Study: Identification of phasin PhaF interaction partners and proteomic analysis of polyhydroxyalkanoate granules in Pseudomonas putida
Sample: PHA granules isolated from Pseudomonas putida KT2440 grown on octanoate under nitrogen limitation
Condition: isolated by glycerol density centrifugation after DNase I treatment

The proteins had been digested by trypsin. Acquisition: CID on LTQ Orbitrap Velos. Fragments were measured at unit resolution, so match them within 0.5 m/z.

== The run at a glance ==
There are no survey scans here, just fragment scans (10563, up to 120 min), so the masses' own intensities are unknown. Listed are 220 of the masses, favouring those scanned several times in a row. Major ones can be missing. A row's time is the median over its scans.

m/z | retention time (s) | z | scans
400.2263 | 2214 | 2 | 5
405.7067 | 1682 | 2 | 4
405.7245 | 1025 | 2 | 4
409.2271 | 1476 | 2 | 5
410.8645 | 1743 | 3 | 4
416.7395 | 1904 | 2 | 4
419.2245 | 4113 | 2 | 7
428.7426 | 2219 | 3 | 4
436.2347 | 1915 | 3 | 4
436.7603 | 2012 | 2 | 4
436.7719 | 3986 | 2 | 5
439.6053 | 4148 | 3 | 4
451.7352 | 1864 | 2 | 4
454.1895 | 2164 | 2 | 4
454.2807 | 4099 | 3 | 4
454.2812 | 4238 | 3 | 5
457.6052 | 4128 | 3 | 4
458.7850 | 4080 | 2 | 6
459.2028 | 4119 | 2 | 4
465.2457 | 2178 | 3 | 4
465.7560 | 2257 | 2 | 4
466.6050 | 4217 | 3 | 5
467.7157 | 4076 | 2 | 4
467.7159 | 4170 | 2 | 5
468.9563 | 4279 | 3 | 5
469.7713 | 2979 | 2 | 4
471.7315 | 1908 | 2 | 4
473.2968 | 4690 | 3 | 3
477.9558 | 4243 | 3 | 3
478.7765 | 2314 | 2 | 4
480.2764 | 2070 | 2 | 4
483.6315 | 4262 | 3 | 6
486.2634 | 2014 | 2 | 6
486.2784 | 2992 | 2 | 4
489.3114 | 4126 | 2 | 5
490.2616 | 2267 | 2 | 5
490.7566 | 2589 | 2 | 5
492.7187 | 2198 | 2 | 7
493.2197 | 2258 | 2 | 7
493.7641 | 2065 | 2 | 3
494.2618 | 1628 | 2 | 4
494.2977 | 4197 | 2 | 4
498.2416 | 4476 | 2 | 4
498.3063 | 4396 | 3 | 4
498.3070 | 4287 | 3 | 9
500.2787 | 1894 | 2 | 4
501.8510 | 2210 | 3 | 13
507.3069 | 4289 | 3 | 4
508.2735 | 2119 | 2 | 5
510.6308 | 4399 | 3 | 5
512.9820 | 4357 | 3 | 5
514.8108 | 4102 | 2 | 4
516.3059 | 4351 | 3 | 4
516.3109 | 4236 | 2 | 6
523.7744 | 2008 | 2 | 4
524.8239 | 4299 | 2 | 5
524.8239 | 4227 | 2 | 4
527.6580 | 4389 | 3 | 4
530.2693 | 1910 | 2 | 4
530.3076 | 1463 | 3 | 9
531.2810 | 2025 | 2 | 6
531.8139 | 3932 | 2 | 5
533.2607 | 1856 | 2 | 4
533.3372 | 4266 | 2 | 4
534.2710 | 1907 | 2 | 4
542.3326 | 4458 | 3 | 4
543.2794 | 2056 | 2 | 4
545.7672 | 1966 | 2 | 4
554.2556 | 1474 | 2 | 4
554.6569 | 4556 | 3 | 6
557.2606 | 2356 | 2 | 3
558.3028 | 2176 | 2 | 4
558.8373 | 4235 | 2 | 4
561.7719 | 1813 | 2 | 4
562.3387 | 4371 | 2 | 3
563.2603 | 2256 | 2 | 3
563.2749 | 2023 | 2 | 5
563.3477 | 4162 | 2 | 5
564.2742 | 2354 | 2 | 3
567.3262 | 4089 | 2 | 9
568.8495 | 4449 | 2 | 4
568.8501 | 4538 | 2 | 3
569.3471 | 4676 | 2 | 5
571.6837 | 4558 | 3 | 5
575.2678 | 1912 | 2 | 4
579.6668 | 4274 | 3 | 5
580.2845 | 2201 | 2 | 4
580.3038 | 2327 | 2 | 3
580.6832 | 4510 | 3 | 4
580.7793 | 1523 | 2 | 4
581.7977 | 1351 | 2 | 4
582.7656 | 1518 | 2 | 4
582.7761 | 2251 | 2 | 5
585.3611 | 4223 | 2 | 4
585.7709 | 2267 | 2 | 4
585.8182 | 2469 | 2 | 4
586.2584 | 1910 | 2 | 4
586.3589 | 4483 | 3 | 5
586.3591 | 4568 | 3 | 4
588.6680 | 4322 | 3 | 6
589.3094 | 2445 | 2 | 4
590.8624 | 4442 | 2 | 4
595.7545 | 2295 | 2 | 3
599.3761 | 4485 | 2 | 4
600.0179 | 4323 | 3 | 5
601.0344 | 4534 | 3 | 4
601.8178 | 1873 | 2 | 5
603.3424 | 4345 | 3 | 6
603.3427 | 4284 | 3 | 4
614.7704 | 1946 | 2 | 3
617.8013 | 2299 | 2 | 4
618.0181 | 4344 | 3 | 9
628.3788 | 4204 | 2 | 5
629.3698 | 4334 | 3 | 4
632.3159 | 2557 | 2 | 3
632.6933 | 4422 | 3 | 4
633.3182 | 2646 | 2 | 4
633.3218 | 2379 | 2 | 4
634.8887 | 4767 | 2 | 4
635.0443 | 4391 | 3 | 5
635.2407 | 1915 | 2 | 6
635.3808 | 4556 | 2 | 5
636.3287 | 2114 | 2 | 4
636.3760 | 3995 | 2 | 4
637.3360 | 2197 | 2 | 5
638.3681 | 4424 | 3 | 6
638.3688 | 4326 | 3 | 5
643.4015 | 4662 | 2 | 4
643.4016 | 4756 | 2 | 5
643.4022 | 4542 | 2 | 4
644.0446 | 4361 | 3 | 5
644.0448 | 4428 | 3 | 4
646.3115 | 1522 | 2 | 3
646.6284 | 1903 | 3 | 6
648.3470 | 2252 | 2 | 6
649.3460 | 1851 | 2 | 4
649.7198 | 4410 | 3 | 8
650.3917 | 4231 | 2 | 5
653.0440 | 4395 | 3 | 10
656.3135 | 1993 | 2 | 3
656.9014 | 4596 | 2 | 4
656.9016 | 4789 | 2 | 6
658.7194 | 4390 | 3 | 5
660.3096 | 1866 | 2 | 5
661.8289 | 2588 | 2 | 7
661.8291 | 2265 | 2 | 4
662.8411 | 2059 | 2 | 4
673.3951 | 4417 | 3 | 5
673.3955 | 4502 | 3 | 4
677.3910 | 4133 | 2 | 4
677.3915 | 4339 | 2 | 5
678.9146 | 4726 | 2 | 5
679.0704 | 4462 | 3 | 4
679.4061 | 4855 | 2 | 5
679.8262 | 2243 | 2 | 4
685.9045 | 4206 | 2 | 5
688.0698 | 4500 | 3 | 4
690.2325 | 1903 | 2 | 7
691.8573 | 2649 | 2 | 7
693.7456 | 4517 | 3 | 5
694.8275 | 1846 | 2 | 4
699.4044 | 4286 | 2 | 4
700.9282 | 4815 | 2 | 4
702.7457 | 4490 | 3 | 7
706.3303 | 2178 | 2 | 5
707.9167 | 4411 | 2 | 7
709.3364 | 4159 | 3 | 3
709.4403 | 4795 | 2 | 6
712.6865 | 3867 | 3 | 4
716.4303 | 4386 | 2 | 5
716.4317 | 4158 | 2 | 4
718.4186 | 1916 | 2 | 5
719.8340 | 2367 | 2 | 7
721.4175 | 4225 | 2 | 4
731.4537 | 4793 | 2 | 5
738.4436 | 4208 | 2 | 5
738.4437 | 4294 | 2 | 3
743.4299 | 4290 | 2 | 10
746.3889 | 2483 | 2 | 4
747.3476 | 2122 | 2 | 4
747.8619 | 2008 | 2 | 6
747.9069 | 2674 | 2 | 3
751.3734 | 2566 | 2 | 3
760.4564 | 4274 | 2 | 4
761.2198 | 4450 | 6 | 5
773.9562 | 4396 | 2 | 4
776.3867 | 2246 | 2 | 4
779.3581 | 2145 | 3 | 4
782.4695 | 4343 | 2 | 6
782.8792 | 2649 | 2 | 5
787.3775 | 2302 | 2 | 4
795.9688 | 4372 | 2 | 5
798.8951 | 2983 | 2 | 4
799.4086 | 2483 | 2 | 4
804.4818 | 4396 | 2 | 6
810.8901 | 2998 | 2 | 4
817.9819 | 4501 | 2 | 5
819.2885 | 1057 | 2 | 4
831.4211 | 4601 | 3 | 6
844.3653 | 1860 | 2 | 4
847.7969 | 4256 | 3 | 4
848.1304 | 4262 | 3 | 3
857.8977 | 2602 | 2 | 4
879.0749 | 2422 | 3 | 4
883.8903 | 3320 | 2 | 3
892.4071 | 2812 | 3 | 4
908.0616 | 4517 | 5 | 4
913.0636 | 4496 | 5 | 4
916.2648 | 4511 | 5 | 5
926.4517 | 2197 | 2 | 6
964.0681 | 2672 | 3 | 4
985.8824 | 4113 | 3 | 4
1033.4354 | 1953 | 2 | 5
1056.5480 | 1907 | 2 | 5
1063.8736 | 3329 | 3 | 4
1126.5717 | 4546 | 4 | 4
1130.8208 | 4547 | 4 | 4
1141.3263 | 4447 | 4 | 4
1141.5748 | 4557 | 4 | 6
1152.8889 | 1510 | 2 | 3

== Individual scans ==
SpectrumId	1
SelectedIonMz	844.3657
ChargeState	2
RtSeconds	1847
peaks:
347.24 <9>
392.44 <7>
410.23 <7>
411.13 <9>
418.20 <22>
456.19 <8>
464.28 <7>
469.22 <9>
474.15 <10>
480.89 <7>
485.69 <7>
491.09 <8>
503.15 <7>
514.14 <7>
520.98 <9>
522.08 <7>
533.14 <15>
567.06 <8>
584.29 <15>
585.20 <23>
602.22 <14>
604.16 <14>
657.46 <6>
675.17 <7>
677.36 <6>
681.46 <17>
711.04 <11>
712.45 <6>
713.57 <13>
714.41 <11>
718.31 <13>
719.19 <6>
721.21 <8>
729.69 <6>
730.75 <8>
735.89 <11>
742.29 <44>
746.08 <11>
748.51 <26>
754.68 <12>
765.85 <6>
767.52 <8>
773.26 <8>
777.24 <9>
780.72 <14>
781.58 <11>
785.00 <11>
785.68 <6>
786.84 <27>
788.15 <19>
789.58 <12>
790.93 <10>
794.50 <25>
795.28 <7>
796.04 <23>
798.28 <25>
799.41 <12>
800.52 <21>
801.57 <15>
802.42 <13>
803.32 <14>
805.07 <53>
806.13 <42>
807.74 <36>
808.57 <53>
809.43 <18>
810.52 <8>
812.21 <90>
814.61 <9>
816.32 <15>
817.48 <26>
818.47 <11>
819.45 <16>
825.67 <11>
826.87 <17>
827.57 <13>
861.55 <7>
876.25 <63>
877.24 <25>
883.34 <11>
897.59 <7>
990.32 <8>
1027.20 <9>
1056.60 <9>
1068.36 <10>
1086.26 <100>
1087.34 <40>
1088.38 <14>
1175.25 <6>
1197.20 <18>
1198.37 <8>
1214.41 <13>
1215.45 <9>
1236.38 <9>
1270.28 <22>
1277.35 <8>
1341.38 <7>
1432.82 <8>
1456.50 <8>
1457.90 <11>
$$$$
Best candidate: GM(ox)GPDQPIASNADAN(deam)GR (confidence 0.98)
Protein: OmpA/MotB domain-containing protein (yiaD, Q88PS5)
Ions assigned:
418.20  y4
474.15  b5
533.14  y5
602.22  b6
604.16  y6
718.31  y7
719.19  y7 isotope
742.29  y15++
788.15  y8-NH3
805.07  y8
812.21  b8
876.25  y9
877.24  y9 isotope
883.34  b9
1068.36  y11-H2O
1086.26  y11
1087.34  y11 isotope
1214.41  y12
1215.45  y12 isotope
1270.28  b13
1341.38  b14
1456.50  b15

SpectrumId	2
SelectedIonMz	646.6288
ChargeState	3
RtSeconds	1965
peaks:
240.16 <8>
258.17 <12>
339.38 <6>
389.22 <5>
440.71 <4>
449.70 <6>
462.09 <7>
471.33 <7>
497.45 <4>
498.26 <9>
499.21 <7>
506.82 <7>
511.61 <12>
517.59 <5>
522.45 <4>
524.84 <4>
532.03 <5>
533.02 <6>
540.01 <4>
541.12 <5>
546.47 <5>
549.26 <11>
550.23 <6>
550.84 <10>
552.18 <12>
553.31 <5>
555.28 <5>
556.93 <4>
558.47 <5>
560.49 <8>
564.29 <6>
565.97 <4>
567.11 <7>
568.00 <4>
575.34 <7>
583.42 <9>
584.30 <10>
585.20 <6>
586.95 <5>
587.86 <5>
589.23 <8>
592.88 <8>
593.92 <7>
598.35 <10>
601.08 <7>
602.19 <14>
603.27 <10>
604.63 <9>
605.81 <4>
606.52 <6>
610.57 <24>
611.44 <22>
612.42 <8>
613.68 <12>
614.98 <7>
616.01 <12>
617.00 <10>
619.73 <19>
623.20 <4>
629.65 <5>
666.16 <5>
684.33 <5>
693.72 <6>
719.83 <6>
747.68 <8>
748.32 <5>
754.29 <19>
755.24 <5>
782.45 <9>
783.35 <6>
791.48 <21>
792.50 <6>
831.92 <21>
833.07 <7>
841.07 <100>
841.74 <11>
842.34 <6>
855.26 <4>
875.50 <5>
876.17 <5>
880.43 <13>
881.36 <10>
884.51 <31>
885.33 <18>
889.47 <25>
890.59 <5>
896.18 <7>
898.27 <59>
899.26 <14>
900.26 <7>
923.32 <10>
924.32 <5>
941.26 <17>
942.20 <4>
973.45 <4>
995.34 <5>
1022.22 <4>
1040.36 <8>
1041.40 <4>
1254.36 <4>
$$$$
Best candidate: (cam)-LSVSGHTDSVGSDSYNQK (confidence 0.80)
Protein: OmpA family protein (PP_1121, Q88NT3), if the peptide is right
Ions assigned:
240.16  b2-H2O
258.17  b2
389.22  y3
471.33  b9++
549.26  b11++
552.18  y4
553.31  y4 isotope
592.88  b12++
693.72  b14++
754.29  y6
755.24  y6 isotope
782.45  y15-H2O++
791.48  y15++
841.07  y16++ or y7
884.51  y17++
898.27  y8
899.26  y8 isotope
923.32  b9-H2O
924.32  b9-H2O isotope
941.26  b9
942.20  b9 isotope
1040.36  b10
1041.40  b10 isotope

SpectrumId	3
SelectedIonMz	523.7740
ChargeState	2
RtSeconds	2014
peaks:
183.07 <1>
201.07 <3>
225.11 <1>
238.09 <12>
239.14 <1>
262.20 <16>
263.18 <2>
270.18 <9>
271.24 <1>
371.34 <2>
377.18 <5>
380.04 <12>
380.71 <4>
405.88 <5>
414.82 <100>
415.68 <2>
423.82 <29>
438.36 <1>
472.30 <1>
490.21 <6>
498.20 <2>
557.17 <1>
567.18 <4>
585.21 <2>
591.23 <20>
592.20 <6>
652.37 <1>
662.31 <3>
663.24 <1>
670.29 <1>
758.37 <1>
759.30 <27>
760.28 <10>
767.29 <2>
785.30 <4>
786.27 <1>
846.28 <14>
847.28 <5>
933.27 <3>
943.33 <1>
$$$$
Best candidate: LSSPATLN(deam)SR (confidence 0.99)
Protein: Trypsin (P00761, Sus scrofa), a common contaminant
Ions assigned:
183.07  b2-H2O
201.07  b2
262.20  y2
270.18  b3-H2O
377.18  y3
380.04  y7++
414.82  y8-H2O++
423.82  y8++
490.21  y4
591.23  y5
592.20  y5 isotope
662.31  y6
663.24  y6 isotope
670.29  b7
759.30  y7
760.28  y7 isotope
767.29  b8-H2O
785.30  b8
786.27  b8 isotope
846.28  y8
847.28  y8 isotope
933.27  y9

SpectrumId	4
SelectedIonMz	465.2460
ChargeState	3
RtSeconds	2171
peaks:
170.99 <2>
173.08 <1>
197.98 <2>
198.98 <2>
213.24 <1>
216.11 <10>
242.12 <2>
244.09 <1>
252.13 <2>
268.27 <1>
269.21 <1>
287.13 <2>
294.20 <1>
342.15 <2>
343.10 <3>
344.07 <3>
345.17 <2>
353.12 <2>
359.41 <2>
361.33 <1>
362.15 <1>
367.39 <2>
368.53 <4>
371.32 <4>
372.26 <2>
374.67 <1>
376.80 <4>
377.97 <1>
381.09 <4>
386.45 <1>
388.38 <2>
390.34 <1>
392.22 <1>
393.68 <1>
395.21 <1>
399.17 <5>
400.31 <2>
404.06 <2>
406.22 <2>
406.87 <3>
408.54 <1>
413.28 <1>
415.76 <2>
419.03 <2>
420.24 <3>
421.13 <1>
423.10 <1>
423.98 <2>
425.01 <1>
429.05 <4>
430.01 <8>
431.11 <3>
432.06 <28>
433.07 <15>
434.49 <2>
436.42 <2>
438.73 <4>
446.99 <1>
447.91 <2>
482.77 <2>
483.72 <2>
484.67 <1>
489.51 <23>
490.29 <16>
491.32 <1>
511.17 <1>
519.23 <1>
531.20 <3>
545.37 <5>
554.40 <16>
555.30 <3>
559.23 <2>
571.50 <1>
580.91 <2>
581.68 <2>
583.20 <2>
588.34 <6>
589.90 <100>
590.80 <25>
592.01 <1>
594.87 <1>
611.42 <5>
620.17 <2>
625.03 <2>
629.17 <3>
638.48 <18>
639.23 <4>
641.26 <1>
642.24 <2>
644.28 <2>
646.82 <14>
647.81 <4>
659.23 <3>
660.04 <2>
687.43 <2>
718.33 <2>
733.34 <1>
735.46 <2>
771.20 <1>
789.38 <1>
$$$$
Best candidate: TNAENEFVTIKK (confidence 0.99)
Protein: Keratin, type II cytoskeletal 1 (KRT1, P04264, Homo sapiens) (or a close relative), a common contaminant
Ions assigned:
216.11  b2
287.13  b3
371.32  y3-NH3
372.26  y3-NH3 isotope
399.17  b4-NH3
489.51  y4
554.40  y9++
588.34  y5
589.90  y10++
646.82  y11++
659.23  b6
660.04  b6 isotope

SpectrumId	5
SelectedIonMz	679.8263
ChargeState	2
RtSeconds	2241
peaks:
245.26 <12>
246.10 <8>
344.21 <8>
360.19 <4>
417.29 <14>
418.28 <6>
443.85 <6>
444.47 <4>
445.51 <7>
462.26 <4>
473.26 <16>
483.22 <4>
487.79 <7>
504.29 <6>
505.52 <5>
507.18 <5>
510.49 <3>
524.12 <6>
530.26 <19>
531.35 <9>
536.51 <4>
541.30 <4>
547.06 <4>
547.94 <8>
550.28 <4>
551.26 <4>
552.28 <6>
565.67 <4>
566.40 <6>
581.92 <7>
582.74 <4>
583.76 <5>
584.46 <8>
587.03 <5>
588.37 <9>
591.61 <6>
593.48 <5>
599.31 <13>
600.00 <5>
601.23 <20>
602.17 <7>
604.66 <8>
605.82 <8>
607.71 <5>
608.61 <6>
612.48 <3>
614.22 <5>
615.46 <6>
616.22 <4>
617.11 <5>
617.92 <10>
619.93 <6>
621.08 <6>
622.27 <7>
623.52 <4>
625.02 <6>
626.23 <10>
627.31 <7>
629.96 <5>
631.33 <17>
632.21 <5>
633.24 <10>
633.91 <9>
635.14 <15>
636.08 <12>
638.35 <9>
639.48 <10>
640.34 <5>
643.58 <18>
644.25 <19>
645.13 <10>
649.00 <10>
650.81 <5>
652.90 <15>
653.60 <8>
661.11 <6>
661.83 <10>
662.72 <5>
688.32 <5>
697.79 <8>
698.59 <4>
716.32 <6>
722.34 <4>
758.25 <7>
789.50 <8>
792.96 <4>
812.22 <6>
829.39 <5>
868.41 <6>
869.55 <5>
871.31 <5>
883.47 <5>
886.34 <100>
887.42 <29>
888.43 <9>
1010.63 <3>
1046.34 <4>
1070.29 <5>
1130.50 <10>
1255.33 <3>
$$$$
Best candidate: LDDEPTSALQNR (confidence 0.99)
Protein: TonB-dependent receptor (PP_4171, Q88FC7)
Ions assigned:
344.21  b3
417.29  y3
473.26  b4
530.26  y4
552.28  b5-H2O
601.23  y5
602.17  y5 isotope
688.32  y6
758.25  b7
789.50  y7
829.39  b8
868.41  y8-H2O
886.34  y8
887.42  y8 isotope
1130.50  y10

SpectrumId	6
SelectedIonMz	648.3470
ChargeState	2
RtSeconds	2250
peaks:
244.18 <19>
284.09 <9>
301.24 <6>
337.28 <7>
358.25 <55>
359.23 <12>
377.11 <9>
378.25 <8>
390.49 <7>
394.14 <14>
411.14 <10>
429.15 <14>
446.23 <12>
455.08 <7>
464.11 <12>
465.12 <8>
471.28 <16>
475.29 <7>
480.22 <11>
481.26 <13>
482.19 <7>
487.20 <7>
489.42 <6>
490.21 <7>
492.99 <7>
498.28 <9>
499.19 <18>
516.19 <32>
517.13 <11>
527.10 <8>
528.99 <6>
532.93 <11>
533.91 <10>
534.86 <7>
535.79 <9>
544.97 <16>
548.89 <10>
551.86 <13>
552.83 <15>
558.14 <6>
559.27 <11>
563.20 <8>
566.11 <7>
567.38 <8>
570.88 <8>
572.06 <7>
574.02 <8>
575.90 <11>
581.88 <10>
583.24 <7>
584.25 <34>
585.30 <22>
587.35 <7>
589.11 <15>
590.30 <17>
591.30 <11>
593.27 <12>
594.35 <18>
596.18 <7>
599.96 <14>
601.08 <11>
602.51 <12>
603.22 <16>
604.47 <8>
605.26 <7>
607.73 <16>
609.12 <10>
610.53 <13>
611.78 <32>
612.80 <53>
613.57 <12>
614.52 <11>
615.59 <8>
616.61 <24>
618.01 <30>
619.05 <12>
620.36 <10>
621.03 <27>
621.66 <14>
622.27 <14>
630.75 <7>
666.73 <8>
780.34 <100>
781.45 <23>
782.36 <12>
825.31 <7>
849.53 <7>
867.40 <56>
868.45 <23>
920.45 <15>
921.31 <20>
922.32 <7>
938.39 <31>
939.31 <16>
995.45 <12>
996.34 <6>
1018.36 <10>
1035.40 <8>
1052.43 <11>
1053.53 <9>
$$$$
Best candidate: GNEQSPVLINPK (confidence 0.99)
Protein: Translation related protein (yhhJ, Q88CH3)
Ions assigned:
244.18  y2
284.09  b3-NH3
358.25  y3
359.23  y3 isotope
411.14  b4-H2O
429.15  b4
471.28  y4
498.28  y9++ or b5-H2O
499.19  b5-NH3
516.19  b5
517.13  b5 isotope
584.25  y5
596.18  b6-NH3
780.34  y7
781.45  y7 isotope
825.31  b8
849.53  y8-H2O
867.40  y8
868.45  y8 isotope
920.45  b9-H2O
921.31  b9-NH3
922.32  b9-NH3 isotope
938.39  b9
939.31  b9 isotope
995.45  y9
996.34  y9 isotope
1035.40  b10-NH3
1052.43  b10
1053.53  b10 isotope

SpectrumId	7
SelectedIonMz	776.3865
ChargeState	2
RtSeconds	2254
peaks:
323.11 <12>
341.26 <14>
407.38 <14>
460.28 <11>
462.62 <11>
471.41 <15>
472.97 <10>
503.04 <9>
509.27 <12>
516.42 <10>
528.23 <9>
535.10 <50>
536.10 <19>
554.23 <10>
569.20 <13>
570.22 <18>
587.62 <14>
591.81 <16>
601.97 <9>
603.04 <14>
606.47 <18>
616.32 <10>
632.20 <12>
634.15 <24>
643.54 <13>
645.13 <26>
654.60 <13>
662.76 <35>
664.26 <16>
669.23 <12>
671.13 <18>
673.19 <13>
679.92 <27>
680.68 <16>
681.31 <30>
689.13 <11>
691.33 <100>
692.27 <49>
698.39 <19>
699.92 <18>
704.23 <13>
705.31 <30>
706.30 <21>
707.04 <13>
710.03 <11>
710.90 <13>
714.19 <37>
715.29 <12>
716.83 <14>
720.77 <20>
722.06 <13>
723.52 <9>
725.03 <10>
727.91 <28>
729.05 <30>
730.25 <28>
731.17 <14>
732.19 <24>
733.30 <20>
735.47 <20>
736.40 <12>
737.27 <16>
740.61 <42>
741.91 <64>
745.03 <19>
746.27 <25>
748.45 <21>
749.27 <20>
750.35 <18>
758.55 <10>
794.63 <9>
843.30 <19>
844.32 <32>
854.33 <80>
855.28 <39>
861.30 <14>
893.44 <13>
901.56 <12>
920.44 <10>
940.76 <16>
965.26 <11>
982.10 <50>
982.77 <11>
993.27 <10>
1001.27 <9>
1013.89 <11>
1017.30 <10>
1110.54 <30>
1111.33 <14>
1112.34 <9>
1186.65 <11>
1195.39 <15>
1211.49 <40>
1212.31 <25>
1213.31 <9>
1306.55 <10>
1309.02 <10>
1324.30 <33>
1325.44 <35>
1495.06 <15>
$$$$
Best candidate: QVLTQQYGVE(cam)SSR (confidence 0.75)
Protein: Outer membrane porin F (oprF, Q88L46), if the peptide is right
Ions assigned:
323.11  b3-H2O
341.26  b3
535.10  y4
536.10  y4 isotope
570.22  b5
634.15  y5
662.76  y11++
681.31  b6-NH3
691.33  y6
692.27  y6 isotope
698.39  b6
843.30  b7-H2O
844.32  b7-NH3
854.33  y7
855.28  y7 isotope
861.30  b7
982.10  y8
1017.30  b9
1110.54  y9
1211.49  y10
1212.31  y10 isotope
1324.30  y11

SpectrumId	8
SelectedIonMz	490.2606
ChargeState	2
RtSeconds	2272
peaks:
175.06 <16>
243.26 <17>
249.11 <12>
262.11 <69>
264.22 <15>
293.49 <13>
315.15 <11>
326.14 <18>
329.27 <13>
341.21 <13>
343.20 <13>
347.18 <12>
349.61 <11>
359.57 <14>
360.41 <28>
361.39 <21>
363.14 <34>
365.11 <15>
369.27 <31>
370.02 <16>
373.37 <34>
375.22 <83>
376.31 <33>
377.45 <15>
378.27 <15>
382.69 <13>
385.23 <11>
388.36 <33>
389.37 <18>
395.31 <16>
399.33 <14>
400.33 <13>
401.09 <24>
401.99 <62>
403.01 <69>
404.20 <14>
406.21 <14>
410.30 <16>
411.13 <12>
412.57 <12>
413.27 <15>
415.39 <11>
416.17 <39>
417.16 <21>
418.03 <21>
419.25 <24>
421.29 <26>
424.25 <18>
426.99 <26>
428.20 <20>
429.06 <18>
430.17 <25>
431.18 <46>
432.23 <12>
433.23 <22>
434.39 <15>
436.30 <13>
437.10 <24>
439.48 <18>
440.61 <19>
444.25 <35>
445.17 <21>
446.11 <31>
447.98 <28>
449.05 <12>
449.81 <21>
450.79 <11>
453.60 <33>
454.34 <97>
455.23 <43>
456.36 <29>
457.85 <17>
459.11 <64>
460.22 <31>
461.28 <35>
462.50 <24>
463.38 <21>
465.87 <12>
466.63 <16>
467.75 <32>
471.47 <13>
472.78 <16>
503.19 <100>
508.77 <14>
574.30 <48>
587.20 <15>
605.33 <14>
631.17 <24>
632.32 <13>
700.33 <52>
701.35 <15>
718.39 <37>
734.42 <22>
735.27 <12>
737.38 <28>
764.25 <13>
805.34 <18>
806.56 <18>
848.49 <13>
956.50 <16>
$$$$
Best candidate: EIYAQLSR (confidence 0.99)
Protein: CmaX protein (cmaX, Q88L50)
Ions assigned:
175.06  y1
262.11  y2
369.27  y6++
375.22  y3
406.21  b3
503.19  y4
574.30  y5
605.33  b5
700.33  b6-H2O
718.39  b6
737.38  y6
805.34  b7

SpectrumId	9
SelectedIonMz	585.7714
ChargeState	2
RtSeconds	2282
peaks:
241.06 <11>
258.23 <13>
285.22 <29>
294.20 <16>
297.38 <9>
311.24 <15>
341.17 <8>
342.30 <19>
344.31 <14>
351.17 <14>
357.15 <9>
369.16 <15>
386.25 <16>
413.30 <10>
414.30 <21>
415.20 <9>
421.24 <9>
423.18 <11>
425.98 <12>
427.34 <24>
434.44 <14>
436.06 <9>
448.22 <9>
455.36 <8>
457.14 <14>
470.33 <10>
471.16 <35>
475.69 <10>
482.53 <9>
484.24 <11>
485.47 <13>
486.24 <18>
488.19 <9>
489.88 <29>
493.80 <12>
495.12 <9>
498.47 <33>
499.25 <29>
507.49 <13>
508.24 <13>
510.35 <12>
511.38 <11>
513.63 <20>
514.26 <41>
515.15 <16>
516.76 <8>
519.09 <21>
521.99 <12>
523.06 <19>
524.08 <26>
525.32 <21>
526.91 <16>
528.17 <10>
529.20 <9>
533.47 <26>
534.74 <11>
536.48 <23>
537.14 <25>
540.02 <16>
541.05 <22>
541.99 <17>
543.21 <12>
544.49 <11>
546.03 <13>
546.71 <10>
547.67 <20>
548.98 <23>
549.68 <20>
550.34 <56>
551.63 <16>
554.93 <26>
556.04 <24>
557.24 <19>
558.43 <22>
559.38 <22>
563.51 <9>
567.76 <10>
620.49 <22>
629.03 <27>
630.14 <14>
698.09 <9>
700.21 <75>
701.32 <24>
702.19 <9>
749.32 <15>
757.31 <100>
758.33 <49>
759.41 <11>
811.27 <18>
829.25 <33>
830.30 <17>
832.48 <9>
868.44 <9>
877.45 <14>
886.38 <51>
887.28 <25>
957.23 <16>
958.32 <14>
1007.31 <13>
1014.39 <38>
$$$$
Best candidate: VGQEGAD(cam)YFK (confidence 0.50) or VGQEGADYFK(cam) (confidence 0.10) or (cam)-VGQEGADYFK (confidence 0.05)
Localization is not certain.
Protein: Poly granule-associated protein (PP_5008, Q88D20), if the peptide is right
Ions assigned, assuming the first:
294.20  y2
457.14  y3
471.16  b5
700.21  y5
701.32  y5 isotope
757.31  y6
758.33  y6 isotope
886.38  y7
887.28  y7 isotope
1007.31  b9-NH3
1014.39  y8

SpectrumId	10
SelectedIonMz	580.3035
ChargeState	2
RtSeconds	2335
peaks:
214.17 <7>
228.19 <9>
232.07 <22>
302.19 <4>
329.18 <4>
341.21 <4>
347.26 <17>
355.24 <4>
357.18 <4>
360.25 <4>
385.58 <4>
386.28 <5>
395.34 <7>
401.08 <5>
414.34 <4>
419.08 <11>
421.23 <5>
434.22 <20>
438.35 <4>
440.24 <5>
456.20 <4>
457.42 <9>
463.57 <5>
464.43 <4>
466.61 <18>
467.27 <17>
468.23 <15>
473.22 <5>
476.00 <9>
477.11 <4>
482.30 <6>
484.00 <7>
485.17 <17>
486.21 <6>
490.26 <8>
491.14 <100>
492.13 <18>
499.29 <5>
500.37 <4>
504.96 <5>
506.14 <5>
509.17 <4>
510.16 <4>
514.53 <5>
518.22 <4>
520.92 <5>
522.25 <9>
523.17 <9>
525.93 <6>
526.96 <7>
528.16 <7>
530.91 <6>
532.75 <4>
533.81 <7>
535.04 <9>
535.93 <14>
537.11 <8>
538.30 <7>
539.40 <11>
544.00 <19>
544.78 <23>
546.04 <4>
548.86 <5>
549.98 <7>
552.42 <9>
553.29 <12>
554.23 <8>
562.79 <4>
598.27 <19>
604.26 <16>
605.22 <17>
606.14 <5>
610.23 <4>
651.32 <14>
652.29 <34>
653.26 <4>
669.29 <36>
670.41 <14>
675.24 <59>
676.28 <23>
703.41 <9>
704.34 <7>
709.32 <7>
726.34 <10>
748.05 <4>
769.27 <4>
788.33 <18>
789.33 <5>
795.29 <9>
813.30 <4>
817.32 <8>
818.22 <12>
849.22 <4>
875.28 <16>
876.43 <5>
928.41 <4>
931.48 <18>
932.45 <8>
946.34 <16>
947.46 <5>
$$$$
Best candidate: VNASLLAGSN(deam)GR (confidence 0.98)
Protein: Outer membrane copper receptor OprC (oprC, Q88DI7)
Ions assigned:
232.07  y2
434.22  y4
467.27  b5-H2O
485.17  b5
486.21  b5 isotope
491.14  y5
492.13  y5 isotope
598.27  b6
651.32  b7-H2O
652.29  b7-NH3
653.26  b7-NH3 isotope
669.29  b7
670.41  b7 isotope
675.24  y7
676.28  y7 isotope
709.32  b8-NH3
726.34  b8
788.33  y8
789.33  y8 isotope
795.29  b9-H2O
813.30  b9
875.28  y9
876.43  y9 isotope
946.34  y10
947.46  y10 isotope

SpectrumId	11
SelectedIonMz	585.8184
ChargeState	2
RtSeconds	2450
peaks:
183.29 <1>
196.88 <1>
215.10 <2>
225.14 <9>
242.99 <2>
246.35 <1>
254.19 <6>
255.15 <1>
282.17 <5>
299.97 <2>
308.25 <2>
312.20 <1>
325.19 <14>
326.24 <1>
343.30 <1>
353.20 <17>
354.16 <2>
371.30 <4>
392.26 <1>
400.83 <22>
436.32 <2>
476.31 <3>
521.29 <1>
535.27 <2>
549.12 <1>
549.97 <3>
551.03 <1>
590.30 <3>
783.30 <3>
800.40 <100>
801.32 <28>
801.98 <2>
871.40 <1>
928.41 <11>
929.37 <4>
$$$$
Best candidate: ELGAPLNTEVK (confidence 0.99)
Protein: Electron transfer flavoprotein-ubiquinone oxidoreductase (PP_4203, Q88F95)
Ions assigned:
215.10  a2
225.14  b2-H2O
242.99  b2
282.17  b3-H2O
353.20  b4-H2O
354.16  b4-H2O isotope
371.30  b4
400.83  y7++
436.32  y8++
476.31  y4
590.30  y5
783.30  y7-NH3
800.40  y7
801.32  y7 isotope
928.41  y9
929.37  y9 isotope

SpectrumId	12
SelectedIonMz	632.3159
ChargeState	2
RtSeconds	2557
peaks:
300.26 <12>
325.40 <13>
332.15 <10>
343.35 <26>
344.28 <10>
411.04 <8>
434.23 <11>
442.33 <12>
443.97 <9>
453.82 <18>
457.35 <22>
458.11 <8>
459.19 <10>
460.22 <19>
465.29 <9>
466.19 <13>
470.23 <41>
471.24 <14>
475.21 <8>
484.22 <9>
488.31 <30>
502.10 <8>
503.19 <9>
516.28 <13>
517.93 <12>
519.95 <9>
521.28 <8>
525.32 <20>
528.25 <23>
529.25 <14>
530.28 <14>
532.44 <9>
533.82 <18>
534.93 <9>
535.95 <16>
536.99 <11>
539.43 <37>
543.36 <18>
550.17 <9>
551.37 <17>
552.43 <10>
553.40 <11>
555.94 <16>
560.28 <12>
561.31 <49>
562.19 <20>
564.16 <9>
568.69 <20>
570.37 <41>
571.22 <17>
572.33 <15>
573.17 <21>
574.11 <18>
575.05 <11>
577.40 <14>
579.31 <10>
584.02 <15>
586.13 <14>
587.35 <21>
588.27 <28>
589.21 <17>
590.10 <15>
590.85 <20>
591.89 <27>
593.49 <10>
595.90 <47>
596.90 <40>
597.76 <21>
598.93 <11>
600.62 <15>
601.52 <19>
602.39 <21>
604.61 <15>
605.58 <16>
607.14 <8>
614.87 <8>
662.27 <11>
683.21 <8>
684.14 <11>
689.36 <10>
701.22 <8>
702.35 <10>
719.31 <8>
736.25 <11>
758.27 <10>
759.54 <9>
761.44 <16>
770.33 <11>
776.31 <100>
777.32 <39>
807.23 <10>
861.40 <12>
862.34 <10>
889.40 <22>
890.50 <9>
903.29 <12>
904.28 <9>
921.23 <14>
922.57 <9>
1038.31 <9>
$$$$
Best candidate: SGETLFTANPAR (confidence 0.98)
Protein: Penicillin-binding protein 1A (mrcA, Q88CU6)
Ions assigned:
343.35  y3
457.35  y4
460.22  a5
470.23  b5-H2O
471.24  b5-H2O isotope
488.31  b5
528.25  y5
607.14  a6
736.25  b7
776.31  y7
777.32  y7 isotope
889.40  y8
890.50  y8 isotope

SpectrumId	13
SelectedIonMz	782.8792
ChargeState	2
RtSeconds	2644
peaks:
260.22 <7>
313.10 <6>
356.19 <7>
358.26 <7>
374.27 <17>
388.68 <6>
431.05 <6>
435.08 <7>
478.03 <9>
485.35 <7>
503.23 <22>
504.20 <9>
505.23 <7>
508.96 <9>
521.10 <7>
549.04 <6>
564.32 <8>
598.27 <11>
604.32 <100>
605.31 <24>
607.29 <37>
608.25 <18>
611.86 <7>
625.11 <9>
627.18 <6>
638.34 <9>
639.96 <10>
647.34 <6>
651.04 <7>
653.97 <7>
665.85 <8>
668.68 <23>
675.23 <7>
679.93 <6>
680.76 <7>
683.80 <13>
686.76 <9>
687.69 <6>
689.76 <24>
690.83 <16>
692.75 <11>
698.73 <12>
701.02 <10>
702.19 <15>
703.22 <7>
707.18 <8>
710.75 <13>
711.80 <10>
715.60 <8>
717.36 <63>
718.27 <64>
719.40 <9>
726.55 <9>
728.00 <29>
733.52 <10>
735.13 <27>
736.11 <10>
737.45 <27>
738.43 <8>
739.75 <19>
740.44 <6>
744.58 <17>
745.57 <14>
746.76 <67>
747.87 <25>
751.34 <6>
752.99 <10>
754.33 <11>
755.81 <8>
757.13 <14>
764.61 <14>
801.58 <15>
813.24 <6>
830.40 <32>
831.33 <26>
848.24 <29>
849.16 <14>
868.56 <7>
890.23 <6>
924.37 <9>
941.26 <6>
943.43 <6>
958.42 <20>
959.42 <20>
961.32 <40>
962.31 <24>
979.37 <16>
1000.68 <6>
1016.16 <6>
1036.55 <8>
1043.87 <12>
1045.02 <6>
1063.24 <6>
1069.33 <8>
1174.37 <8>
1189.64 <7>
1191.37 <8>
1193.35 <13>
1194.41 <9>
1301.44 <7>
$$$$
Best candidate: ADYQEQLITEQAR (confidence 0.99)
Protein: Polyphosphate kinase-2-related domain-containing protein (PP_1752, Q88M23)
Ions assigned:
356.19  y3-H2O
374.27  y3
478.03  b4
485.35  y4-H2O
503.23  y4
504.20  y4 isotope
604.32  y5
605.31  y5 isotope
607.29  b5
608.25  b5 isotope
717.36  y6
718.27  b6-NH3
719.40  b6-NH3 isotope
735.13  b6
736.11  b6 isotope
830.40  y7
848.24  b7
849.16  b7 isotope
943.43  b8-H2O
958.42  y8
961.32  b8
962.31  b8 isotope
1174.37  b10-NH3
1191.37  b10
1301.44  b11-H2O

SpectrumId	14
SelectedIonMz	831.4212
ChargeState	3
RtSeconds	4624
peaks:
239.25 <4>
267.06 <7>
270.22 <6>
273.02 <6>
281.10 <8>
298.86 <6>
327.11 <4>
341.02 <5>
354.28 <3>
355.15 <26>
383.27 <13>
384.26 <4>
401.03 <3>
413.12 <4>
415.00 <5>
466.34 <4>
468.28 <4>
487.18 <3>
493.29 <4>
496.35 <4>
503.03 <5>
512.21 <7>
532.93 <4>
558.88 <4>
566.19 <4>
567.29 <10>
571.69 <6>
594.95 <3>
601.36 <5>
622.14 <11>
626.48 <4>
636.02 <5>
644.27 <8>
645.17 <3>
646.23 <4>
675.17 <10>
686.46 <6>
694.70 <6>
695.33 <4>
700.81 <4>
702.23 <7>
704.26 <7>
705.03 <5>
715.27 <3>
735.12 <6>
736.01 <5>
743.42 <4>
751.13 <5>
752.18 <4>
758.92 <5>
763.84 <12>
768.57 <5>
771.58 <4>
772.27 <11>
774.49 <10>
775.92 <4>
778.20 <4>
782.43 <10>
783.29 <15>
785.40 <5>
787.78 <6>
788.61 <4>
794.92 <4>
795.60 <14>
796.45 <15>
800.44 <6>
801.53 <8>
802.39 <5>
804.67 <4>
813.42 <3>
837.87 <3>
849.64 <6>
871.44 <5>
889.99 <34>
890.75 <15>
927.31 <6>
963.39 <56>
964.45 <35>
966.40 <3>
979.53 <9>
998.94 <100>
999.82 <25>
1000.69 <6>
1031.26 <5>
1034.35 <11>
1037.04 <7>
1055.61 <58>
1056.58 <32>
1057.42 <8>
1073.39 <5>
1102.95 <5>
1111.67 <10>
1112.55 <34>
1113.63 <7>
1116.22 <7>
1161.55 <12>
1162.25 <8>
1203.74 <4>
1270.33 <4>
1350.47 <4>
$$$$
Best candidate: GLVLIAFSQYLQQC(cam)PFDEHVK (confidence 0.99)
Protein: Albumin (ALB, P02769, Bos taurus), a common contaminant
Ions assigned:
270.22  b3
355.15  a4
383.27  y3 or b4
496.35  b5
512.21  y4
567.29  b6
644.27  y10++
700.81  y11++
774.49  y6
782.43  y12++
801.53  b8
802.39  b8 isotope
871.44  y7
889.99  y14++
963.39  y15++
998.94  y16++
1055.61  y17++ or b18++
1112.55  y18++
1161.55  y19++

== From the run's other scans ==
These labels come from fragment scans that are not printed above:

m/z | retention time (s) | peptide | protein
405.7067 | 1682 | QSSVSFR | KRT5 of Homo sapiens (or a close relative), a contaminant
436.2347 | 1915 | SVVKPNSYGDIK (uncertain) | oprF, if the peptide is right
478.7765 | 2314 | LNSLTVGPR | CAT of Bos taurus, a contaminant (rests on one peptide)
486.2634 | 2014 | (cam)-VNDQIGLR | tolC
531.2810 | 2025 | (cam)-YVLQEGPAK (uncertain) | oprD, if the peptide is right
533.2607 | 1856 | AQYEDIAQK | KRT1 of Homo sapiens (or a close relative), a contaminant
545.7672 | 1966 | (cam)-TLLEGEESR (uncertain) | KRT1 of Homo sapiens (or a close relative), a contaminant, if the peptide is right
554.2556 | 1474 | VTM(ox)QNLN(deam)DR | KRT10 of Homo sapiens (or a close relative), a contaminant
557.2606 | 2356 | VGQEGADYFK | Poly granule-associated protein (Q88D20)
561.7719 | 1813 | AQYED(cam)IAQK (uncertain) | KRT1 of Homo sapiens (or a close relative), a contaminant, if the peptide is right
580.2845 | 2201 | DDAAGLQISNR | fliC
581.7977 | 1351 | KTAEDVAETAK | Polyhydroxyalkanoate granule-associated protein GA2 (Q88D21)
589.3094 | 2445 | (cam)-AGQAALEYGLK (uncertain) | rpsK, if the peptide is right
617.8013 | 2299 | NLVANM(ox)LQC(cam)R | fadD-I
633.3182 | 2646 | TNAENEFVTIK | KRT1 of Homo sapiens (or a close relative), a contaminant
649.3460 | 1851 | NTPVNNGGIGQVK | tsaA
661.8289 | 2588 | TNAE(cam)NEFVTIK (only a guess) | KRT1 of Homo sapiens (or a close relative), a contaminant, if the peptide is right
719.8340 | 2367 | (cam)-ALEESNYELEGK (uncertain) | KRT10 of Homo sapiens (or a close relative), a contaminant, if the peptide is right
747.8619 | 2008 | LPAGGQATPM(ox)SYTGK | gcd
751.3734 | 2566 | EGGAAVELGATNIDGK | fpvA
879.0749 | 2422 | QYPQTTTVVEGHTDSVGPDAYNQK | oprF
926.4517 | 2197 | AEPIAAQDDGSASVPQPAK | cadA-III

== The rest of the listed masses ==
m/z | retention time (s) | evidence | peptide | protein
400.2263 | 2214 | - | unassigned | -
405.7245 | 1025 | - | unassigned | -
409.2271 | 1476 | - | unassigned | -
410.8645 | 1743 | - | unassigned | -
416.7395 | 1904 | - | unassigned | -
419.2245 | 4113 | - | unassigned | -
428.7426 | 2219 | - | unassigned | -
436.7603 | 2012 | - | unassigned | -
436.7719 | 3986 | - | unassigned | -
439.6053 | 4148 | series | probably a PEG-type polymer or detergent, one of a series with steps of C2H4O | -
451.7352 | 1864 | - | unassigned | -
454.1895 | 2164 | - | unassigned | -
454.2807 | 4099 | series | probably a PEG-type polymer or detergent, one of a series with steps of C2H4O | -
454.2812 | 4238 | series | probably a PEG-type polymer or detergent, one of a series with steps of C2H4O | -
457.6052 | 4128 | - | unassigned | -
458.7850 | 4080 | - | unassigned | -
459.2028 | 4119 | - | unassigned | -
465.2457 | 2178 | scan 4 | TNAENEFVTIKK | KRT1 of Homo sapiens (or a close relative), a contaminant
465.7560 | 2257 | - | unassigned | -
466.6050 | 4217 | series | probably a PEG-type polymer or detergent, one of a series with steps of C2H4O | -
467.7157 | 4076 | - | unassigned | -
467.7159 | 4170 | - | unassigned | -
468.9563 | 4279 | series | probably a PEG-type polymer or detergent, one of a series with steps of C2H4O | -
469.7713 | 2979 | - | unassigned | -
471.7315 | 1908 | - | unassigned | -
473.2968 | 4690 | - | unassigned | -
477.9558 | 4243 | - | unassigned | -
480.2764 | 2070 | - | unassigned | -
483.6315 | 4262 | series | probably a PEG-type polymer or detergent, one of a series with steps of C2H4O | -
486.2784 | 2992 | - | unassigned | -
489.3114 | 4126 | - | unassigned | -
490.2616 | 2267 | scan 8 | EIYAQLSR | cmaX
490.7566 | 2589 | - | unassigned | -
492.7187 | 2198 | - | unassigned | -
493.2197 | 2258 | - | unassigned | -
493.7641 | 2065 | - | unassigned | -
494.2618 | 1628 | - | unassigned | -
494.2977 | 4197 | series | probably a PEG-type polymer or detergent, one of a series with steps of C2H4O | -
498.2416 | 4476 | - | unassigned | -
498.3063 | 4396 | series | probably a PEG-type polymer or detergent, one of a series with steps of C2H4O | -
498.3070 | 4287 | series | probably a PEG-type polymer or detergent, one of a series with steps of C2H4O | -
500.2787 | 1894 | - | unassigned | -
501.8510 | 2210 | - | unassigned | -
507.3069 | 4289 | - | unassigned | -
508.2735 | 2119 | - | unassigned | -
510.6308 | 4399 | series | probably a PEG-type polymer or detergent, one of a series with steps of C2H4O | -
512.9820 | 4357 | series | probably a PEG-type polymer or detergent, one of a series with steps of C2H4O | -
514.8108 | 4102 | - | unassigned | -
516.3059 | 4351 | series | probably a PEG-type polymer or detergent, one of a series with steps of C2H4O | -
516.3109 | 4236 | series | probably a PEG-type polymer or detergent, one of a series with steps of C2H4O | -
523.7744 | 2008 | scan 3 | LSSPATLN(deam)SR | Trypsin (P00761) of Sus scrofa, a contaminant
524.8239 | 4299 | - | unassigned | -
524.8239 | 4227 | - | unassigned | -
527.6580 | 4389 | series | probably a PEG-type polymer or detergent, one of a series with steps of C2H4O | -
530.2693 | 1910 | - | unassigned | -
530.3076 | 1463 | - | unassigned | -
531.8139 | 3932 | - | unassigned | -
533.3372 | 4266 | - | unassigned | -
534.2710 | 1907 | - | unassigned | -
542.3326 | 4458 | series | probably a PEG-type polymer or detergent, one of a series with steps of C2H4O | -
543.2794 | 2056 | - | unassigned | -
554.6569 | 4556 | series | probably a PEG-type polymer or detergent, one of a series with steps of C2H4O | -
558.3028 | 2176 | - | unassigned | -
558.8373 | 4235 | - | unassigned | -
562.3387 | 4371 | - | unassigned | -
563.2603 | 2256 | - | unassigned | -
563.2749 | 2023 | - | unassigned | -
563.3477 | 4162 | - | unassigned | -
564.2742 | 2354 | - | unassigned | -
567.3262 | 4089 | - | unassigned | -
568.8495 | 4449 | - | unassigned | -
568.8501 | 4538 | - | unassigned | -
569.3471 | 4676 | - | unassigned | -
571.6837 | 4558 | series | probably a PEG-type polymer or detergent, one of a series with steps of C2H4O | -
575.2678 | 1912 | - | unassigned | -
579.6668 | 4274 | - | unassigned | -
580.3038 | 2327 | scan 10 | VNASLLAGSN(deam)GR | oprC
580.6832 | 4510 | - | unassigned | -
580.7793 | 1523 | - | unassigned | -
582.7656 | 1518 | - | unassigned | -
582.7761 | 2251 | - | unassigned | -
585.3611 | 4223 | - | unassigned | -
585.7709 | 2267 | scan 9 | VGQEGAD(cam)YFK (uncertain) | Poly granule-associated protein (Q88D20), if the peptide is right
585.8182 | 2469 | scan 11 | ELGAPLNTEVK | Electron transfer flavoprotein-ubiquinone oxidoreductase (Q88F95)
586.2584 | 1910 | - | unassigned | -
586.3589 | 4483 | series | probably a PEG-type polymer or detergent, one of a series with steps of C2H4O | -
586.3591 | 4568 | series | probably a PEG-type polymer or detergent, one of a series with steps of C2H4O | -
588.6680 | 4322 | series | probably a PEG-type polymer or detergent, one of a series with steps of C2H4O | -
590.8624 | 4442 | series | probably a PEG-type polymer or detergent, one of a series with steps of C2H4O | -
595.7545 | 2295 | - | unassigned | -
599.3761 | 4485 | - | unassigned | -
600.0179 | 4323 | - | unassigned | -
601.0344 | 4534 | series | probably a PEG-type polymer or detergent, one of a series with steps of C2H4O | -
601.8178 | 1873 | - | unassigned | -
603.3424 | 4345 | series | probably a PEG-type polymer or detergent, one of a series with steps of C2H4O | -
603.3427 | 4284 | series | probably a PEG-type polymer or detergent, one of a series with steps of C2H4O | -
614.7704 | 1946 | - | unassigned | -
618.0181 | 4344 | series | probably a PEG-type polymer or detergent, one of a series with steps of C2H4O | -
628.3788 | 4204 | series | probably a PEG-type polymer or detergent, one of a series with steps of C2H4O | -
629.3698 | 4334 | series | probably a PEG-type polymer or detergent, one of a series with steps of C2H4O | -
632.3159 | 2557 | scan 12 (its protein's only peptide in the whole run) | SGETLFTANPAR | mrcA (rests on one peptide)
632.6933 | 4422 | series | probably a PEG-type polymer or detergent, one of a series with steps of C2H4O | -
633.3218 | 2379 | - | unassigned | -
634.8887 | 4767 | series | probably a PEG-type polymer or detergent, one of a series with steps of C2H4O | -
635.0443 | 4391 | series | probably a PEG-type polymer or detergent, one of a series with steps of C2H4O | -
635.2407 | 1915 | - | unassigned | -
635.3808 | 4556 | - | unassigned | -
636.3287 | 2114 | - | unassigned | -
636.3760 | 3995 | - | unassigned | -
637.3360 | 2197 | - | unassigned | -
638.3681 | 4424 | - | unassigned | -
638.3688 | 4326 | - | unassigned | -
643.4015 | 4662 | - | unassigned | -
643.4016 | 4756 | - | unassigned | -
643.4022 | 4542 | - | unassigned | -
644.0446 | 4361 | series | probably a PEG-type polymer or detergent, one of a series with steps of C2H4O | -
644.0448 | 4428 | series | probably a PEG-type polymer or detergent, one of a series with steps of C2H4O | -
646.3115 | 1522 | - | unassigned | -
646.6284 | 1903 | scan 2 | (cam)-LSVSGHTDSVGSDSYNQK (uncertain) | OmpA family protein (Q88NT3), if the peptide is right
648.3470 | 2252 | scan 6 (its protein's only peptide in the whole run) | GNEQSPVLINPK | yhhJ (rests on one peptide)
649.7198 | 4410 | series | probably a PEG-type polymer or detergent, one of a series with steps of C2H4O | -
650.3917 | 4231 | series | probably a PEG-type polymer or detergent, one of a series with steps of C2H4O | -
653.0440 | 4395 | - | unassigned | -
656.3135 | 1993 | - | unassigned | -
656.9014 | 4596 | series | probably a PEG-type polymer or detergent, one of a series with steps of C2H4O | -
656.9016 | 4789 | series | probably a PEG-type polymer or detergent, one of a series with steps of C2H4O | -
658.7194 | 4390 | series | probably a PEG-type polymer or detergent, one of a series with steps of C2H4O | -
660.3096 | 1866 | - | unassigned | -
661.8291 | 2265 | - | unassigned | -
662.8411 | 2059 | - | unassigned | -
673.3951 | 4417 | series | probably a PEG-type polymer or detergent, one of a series with steps of C2H4O | -
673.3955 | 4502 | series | probably a PEG-type polymer or detergent, one of a series with steps of C2H4O | -
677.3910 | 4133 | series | probably a PEG-type polymer or detergent, one of a series with steps of C2H4O | -
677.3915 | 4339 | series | probably a PEG-type polymer or detergent, one of a series with steps of C2H4O | -
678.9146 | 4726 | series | probably a PEG-type polymer or detergent, one of a series with steps of C2H4O | -
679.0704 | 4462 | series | probably a PEG-type polymer or detergent, one of a series with steps of C2H4O | -
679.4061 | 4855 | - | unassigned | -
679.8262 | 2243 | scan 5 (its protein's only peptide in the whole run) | LDDEPTSALQNR | TonB-dependent receptor (Q88FC7) (rests on one peptide)
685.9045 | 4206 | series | probably a PEG-type polymer or detergent, one of a series with steps of C2H4O | -
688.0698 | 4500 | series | probably a PEG-type polymer or detergent, one of a series with steps of C2H4O | -
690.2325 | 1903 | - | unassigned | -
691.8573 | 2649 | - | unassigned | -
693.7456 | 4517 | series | probably a PEG-type polymer or detergent, one of a series with steps of C2H4O | -
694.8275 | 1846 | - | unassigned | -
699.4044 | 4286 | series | probably a PEG-type polymer or detergent, one of a series with steps of C2H4O | -
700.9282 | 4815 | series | probably a PEG-type polymer or detergent, one of a series with steps of C2H4O | -
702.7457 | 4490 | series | probably a PEG-type polymer or detergent, one of a series with steps of C2H4O | -
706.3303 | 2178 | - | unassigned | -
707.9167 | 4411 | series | probably a PEG-type polymer or detergent, one of a series with steps of C2H4O | -
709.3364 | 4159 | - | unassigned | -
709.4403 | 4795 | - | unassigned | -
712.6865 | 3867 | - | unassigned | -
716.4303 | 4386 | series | probably a PEG-type polymer or detergent, one of a series with steps of C2H4O | -
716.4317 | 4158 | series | probably a PEG-type polymer or detergent, one of a series with steps of C2H4O | -
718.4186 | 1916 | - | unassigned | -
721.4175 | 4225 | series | probably a PEG-type polymer or detergent, one of a series with steps of C2H4O | -
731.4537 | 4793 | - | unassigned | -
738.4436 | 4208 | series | probably a PEG-type polymer or detergent, one of a series with steps of C2H4O | -
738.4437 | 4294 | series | probably a PEG-type polymer or detergent, one of a series with steps of C2H4O | -
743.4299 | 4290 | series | probably a PEG-type polymer or detergent, one of a series with steps of C2H4O | -
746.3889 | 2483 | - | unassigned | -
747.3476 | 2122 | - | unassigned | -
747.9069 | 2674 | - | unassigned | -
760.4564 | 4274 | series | probably a PEG-type polymer or detergent, one of a series with steps of C2H4O | -
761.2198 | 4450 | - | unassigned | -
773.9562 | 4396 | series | probably a PEG-type polymer or detergent, one of a series with steps of C2H4O | -
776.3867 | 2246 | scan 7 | QVLTQQYGVE(cam)SSR (uncertain) | oprF, if the peptide is right
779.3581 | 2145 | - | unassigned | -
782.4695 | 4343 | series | probably a PEG-type polymer or detergent, one of a series with steps of C2H4O | -
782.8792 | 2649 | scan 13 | ADYQEQLITEQAR | Polyphosphate kinase-2-related domain-containing protein (Q88M23)
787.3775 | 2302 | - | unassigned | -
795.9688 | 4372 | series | probably a PEG-type polymer or detergent, one of a series with steps of C2H4O | -
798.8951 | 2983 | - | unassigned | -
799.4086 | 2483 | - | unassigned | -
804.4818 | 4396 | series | probably a PEG-type polymer or detergent, one of a series with steps of C2H4O | -
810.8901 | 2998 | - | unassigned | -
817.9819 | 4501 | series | probably a PEG-type polymer or detergent, one of a series with steps of C2H4O | -
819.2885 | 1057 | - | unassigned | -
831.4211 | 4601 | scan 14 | GLVLIAFSQYLQQC(cam)PFDEHVK | ALB of Bos taurus, a contaminant
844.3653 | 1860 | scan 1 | GM(ox)GPDQPIASNADAN(deam)GR | yiaD
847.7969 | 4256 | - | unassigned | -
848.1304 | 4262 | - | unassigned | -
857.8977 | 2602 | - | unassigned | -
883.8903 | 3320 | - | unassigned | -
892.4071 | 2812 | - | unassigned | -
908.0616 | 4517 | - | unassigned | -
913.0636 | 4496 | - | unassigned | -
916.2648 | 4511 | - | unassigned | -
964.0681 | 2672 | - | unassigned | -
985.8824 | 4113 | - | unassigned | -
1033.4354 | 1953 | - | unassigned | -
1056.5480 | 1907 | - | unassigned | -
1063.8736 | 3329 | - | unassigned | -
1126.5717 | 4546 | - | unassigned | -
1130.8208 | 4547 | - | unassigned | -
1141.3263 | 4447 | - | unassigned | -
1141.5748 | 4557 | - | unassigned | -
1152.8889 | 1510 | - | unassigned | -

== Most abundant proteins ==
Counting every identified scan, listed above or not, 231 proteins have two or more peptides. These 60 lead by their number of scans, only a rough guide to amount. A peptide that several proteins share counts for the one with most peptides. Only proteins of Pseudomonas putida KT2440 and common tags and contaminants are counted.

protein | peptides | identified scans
Trypsin (P00761, Sus scrofa), a common contaminant | 10 | 82
Keratin, type II cytoskeletal 1 (KRT1, P04264, Homo sapiens), a common contaminant | 30 | 65
Outer membrane porin F (oprF, Q88L46) | 18 | 60
Keratin, type I cytoskeletal 10 (KRT10, P13645, Homo sapiens), a common contaminant | 24 | 55
Keratin, type II cytoskeletal 2 epidermal (KRT2, P35908, Homo sapiens), a common contaminant | 28 | 48
Basic-amino-acid specific porin OprD (oprD, Q88NK1) | 14 | 37
Agglutination protein (tolC, Q88EE6) | 18 | 31
Polyhydroxyalkanoate granule-associated protein GA2 (PP_5007, Q88D21) | 14 | 30
Keratin, type I cytoskeletal 9 (KRT9, P35527, Homo sapiens), a common contaminant | 11 | 21
Keratin, type II cytoskeletal 5 (KRT5, P13647, Homo sapiens), a common contaminant | 14 | 19
Protein HflK (hflK, Q88DD5) | 7 | 19
Quinoprotein glucose dehydrogenase (gcd, Q88MX4) | 9 | 18
ATP synthase subunit alpha (atpA, Q88BX2) | 11 | 17
Albumin (ALB, P02769, Bos taurus), a common contaminant | 9 | 17
Peptidoglycan-associated lipoprotein (pal, P0A138) | 6 | 17
Electron transfer flavoprotein-ubiquinone oxidoreductase (PP_4203, Q88F95) | 12 | 16
Keratin, type I cytoskeletal 14 (KRT14, P02533, Homo sapiens), a common contaminant | 9 | 16
Long-chain-fatty-acid--CoA ligase (fadD-I, Q88EB7) | 7 | 16
serine-type D-Ala-D-Ala carboxypeptidase (dacA, Q88DM2) | 6 | 16
Outer-membrane porin D (oprQ, Q88R66) | 6 | 14
Acyl-coenzyme A dehydrogenase (fadE, Q88LN6) | 9 | 13
Flagellin (fliC, Q88ES5) | 9 | 13
Adhesin (PP_0765, Q88PT3) | 8 | 13
Long-chain fatty acid transporter (PP_1689, Q88M85) | 8 | 13
LPS-assembly lipoprotein LptE (lptE, Q88DN0) | 8 | 13
Small ribosomal subunit protein uS5 (rpsE, Q88QL8) | 7 | 13
Poly(3-hydroxyalkanoate) polymerase 1 (phaA, Q88D25) | 10 | 12
Outer membrane protein OprG (oprG, Q88QI8) | 7 | 12
P-type Zn(2+) transporter (cadA-III, Q88CP1) | 6 | 12
Isocitrate lyase (aceA, Q88FI0) | 9 | 11
Motility protein fimV (fimV, Q88LE1) | 8 | 11
Small ribosomal subunit protein uS4 (rpsD, Q88QL2) | 7 | 11
Lipoprotein (PP_0116, Q88RL3) | 7 | 11
Outer membrane protein H1 (oprH, Q88NM2) | 6 | 11
OmpA/MotB domain-containing protein (yiaD, Q88PS5) | 3 | 11
Outer-membrane porin E (oprE, Q88R99) | 6 | 10
Lipoprotein (PP_1322, Q88N90) | 5 | 10
OmpA family protein (PP_1121, Q88NT3) | 3 | 10
Protein translocase subunit SecD (secD, Q88PL5) | 8 | 9
Probable efflux pump outer membrane protein TtgC (ttgC, Q88N32) | 7 | 9
DNA-directed RNA polymerase subunit beta (rpoB, Q88QP2) | 7 | 9
Glycine-glutamate dipeptide porin (opdP, Q88PG7) | 7 | 9
Protein HflC (hflC, Q88DD6) | 7 | 9
Uroporphyrin-III C-methyltransferase (PP_0188, Q88RE3) | 6 | 9
ATP synthase subunit b (atpF, Q88BX0) | 5 | 9
Poly(3-hydroxyalkanoate) polymerase 2 (phaC-II, Q88D23) | 5 | 9
Transcriptional regulator (Pput_0215, A5VWY0) | 5 | 9
Succinate dehydrogenase flavoprotein subunit (sdhA, Q88FA7) | 7 | 8
Outer membrane copper receptor OprC (oprC, Q88DI7) | 6 | 8
Heme biosynthesis protein (PP_0189, Q88RE2) | 6 | 8
Polyphosphate kinase-2-related domain-containing protein (PP_1752, Q88M23) | 3 | 8
DUF3313 domain-containing protein (PP_3145, Q88I56) | 3 | 8
Outer membrane efflux protein (PP_0805, Q88PP3) | 7 | 7
Elongation factor Tu-B (tufB, Q88QN7) (or a close relative) | 6 | 7
3-methylmercaptopropionyl-CoA dehydrogenase (PP_0368, Q88QW6) | 5 | 7
ATP-dependent zinc metalloprotease FtsH (ftsH, Q88DV1) | 4 | 7
OmpA family protein (PP_1502, Q88MR7) | 4 | 7
DNA-directed RNA polymerase subunit beta' (rpoC, Q88QP1) | 6 | 6
Hornerin (HRNR, Q86YZ3, Homo sapiens), a common contaminant | 6 | 6
ATP synthase subunit beta (atpD, Q88BX4) | 5 | 6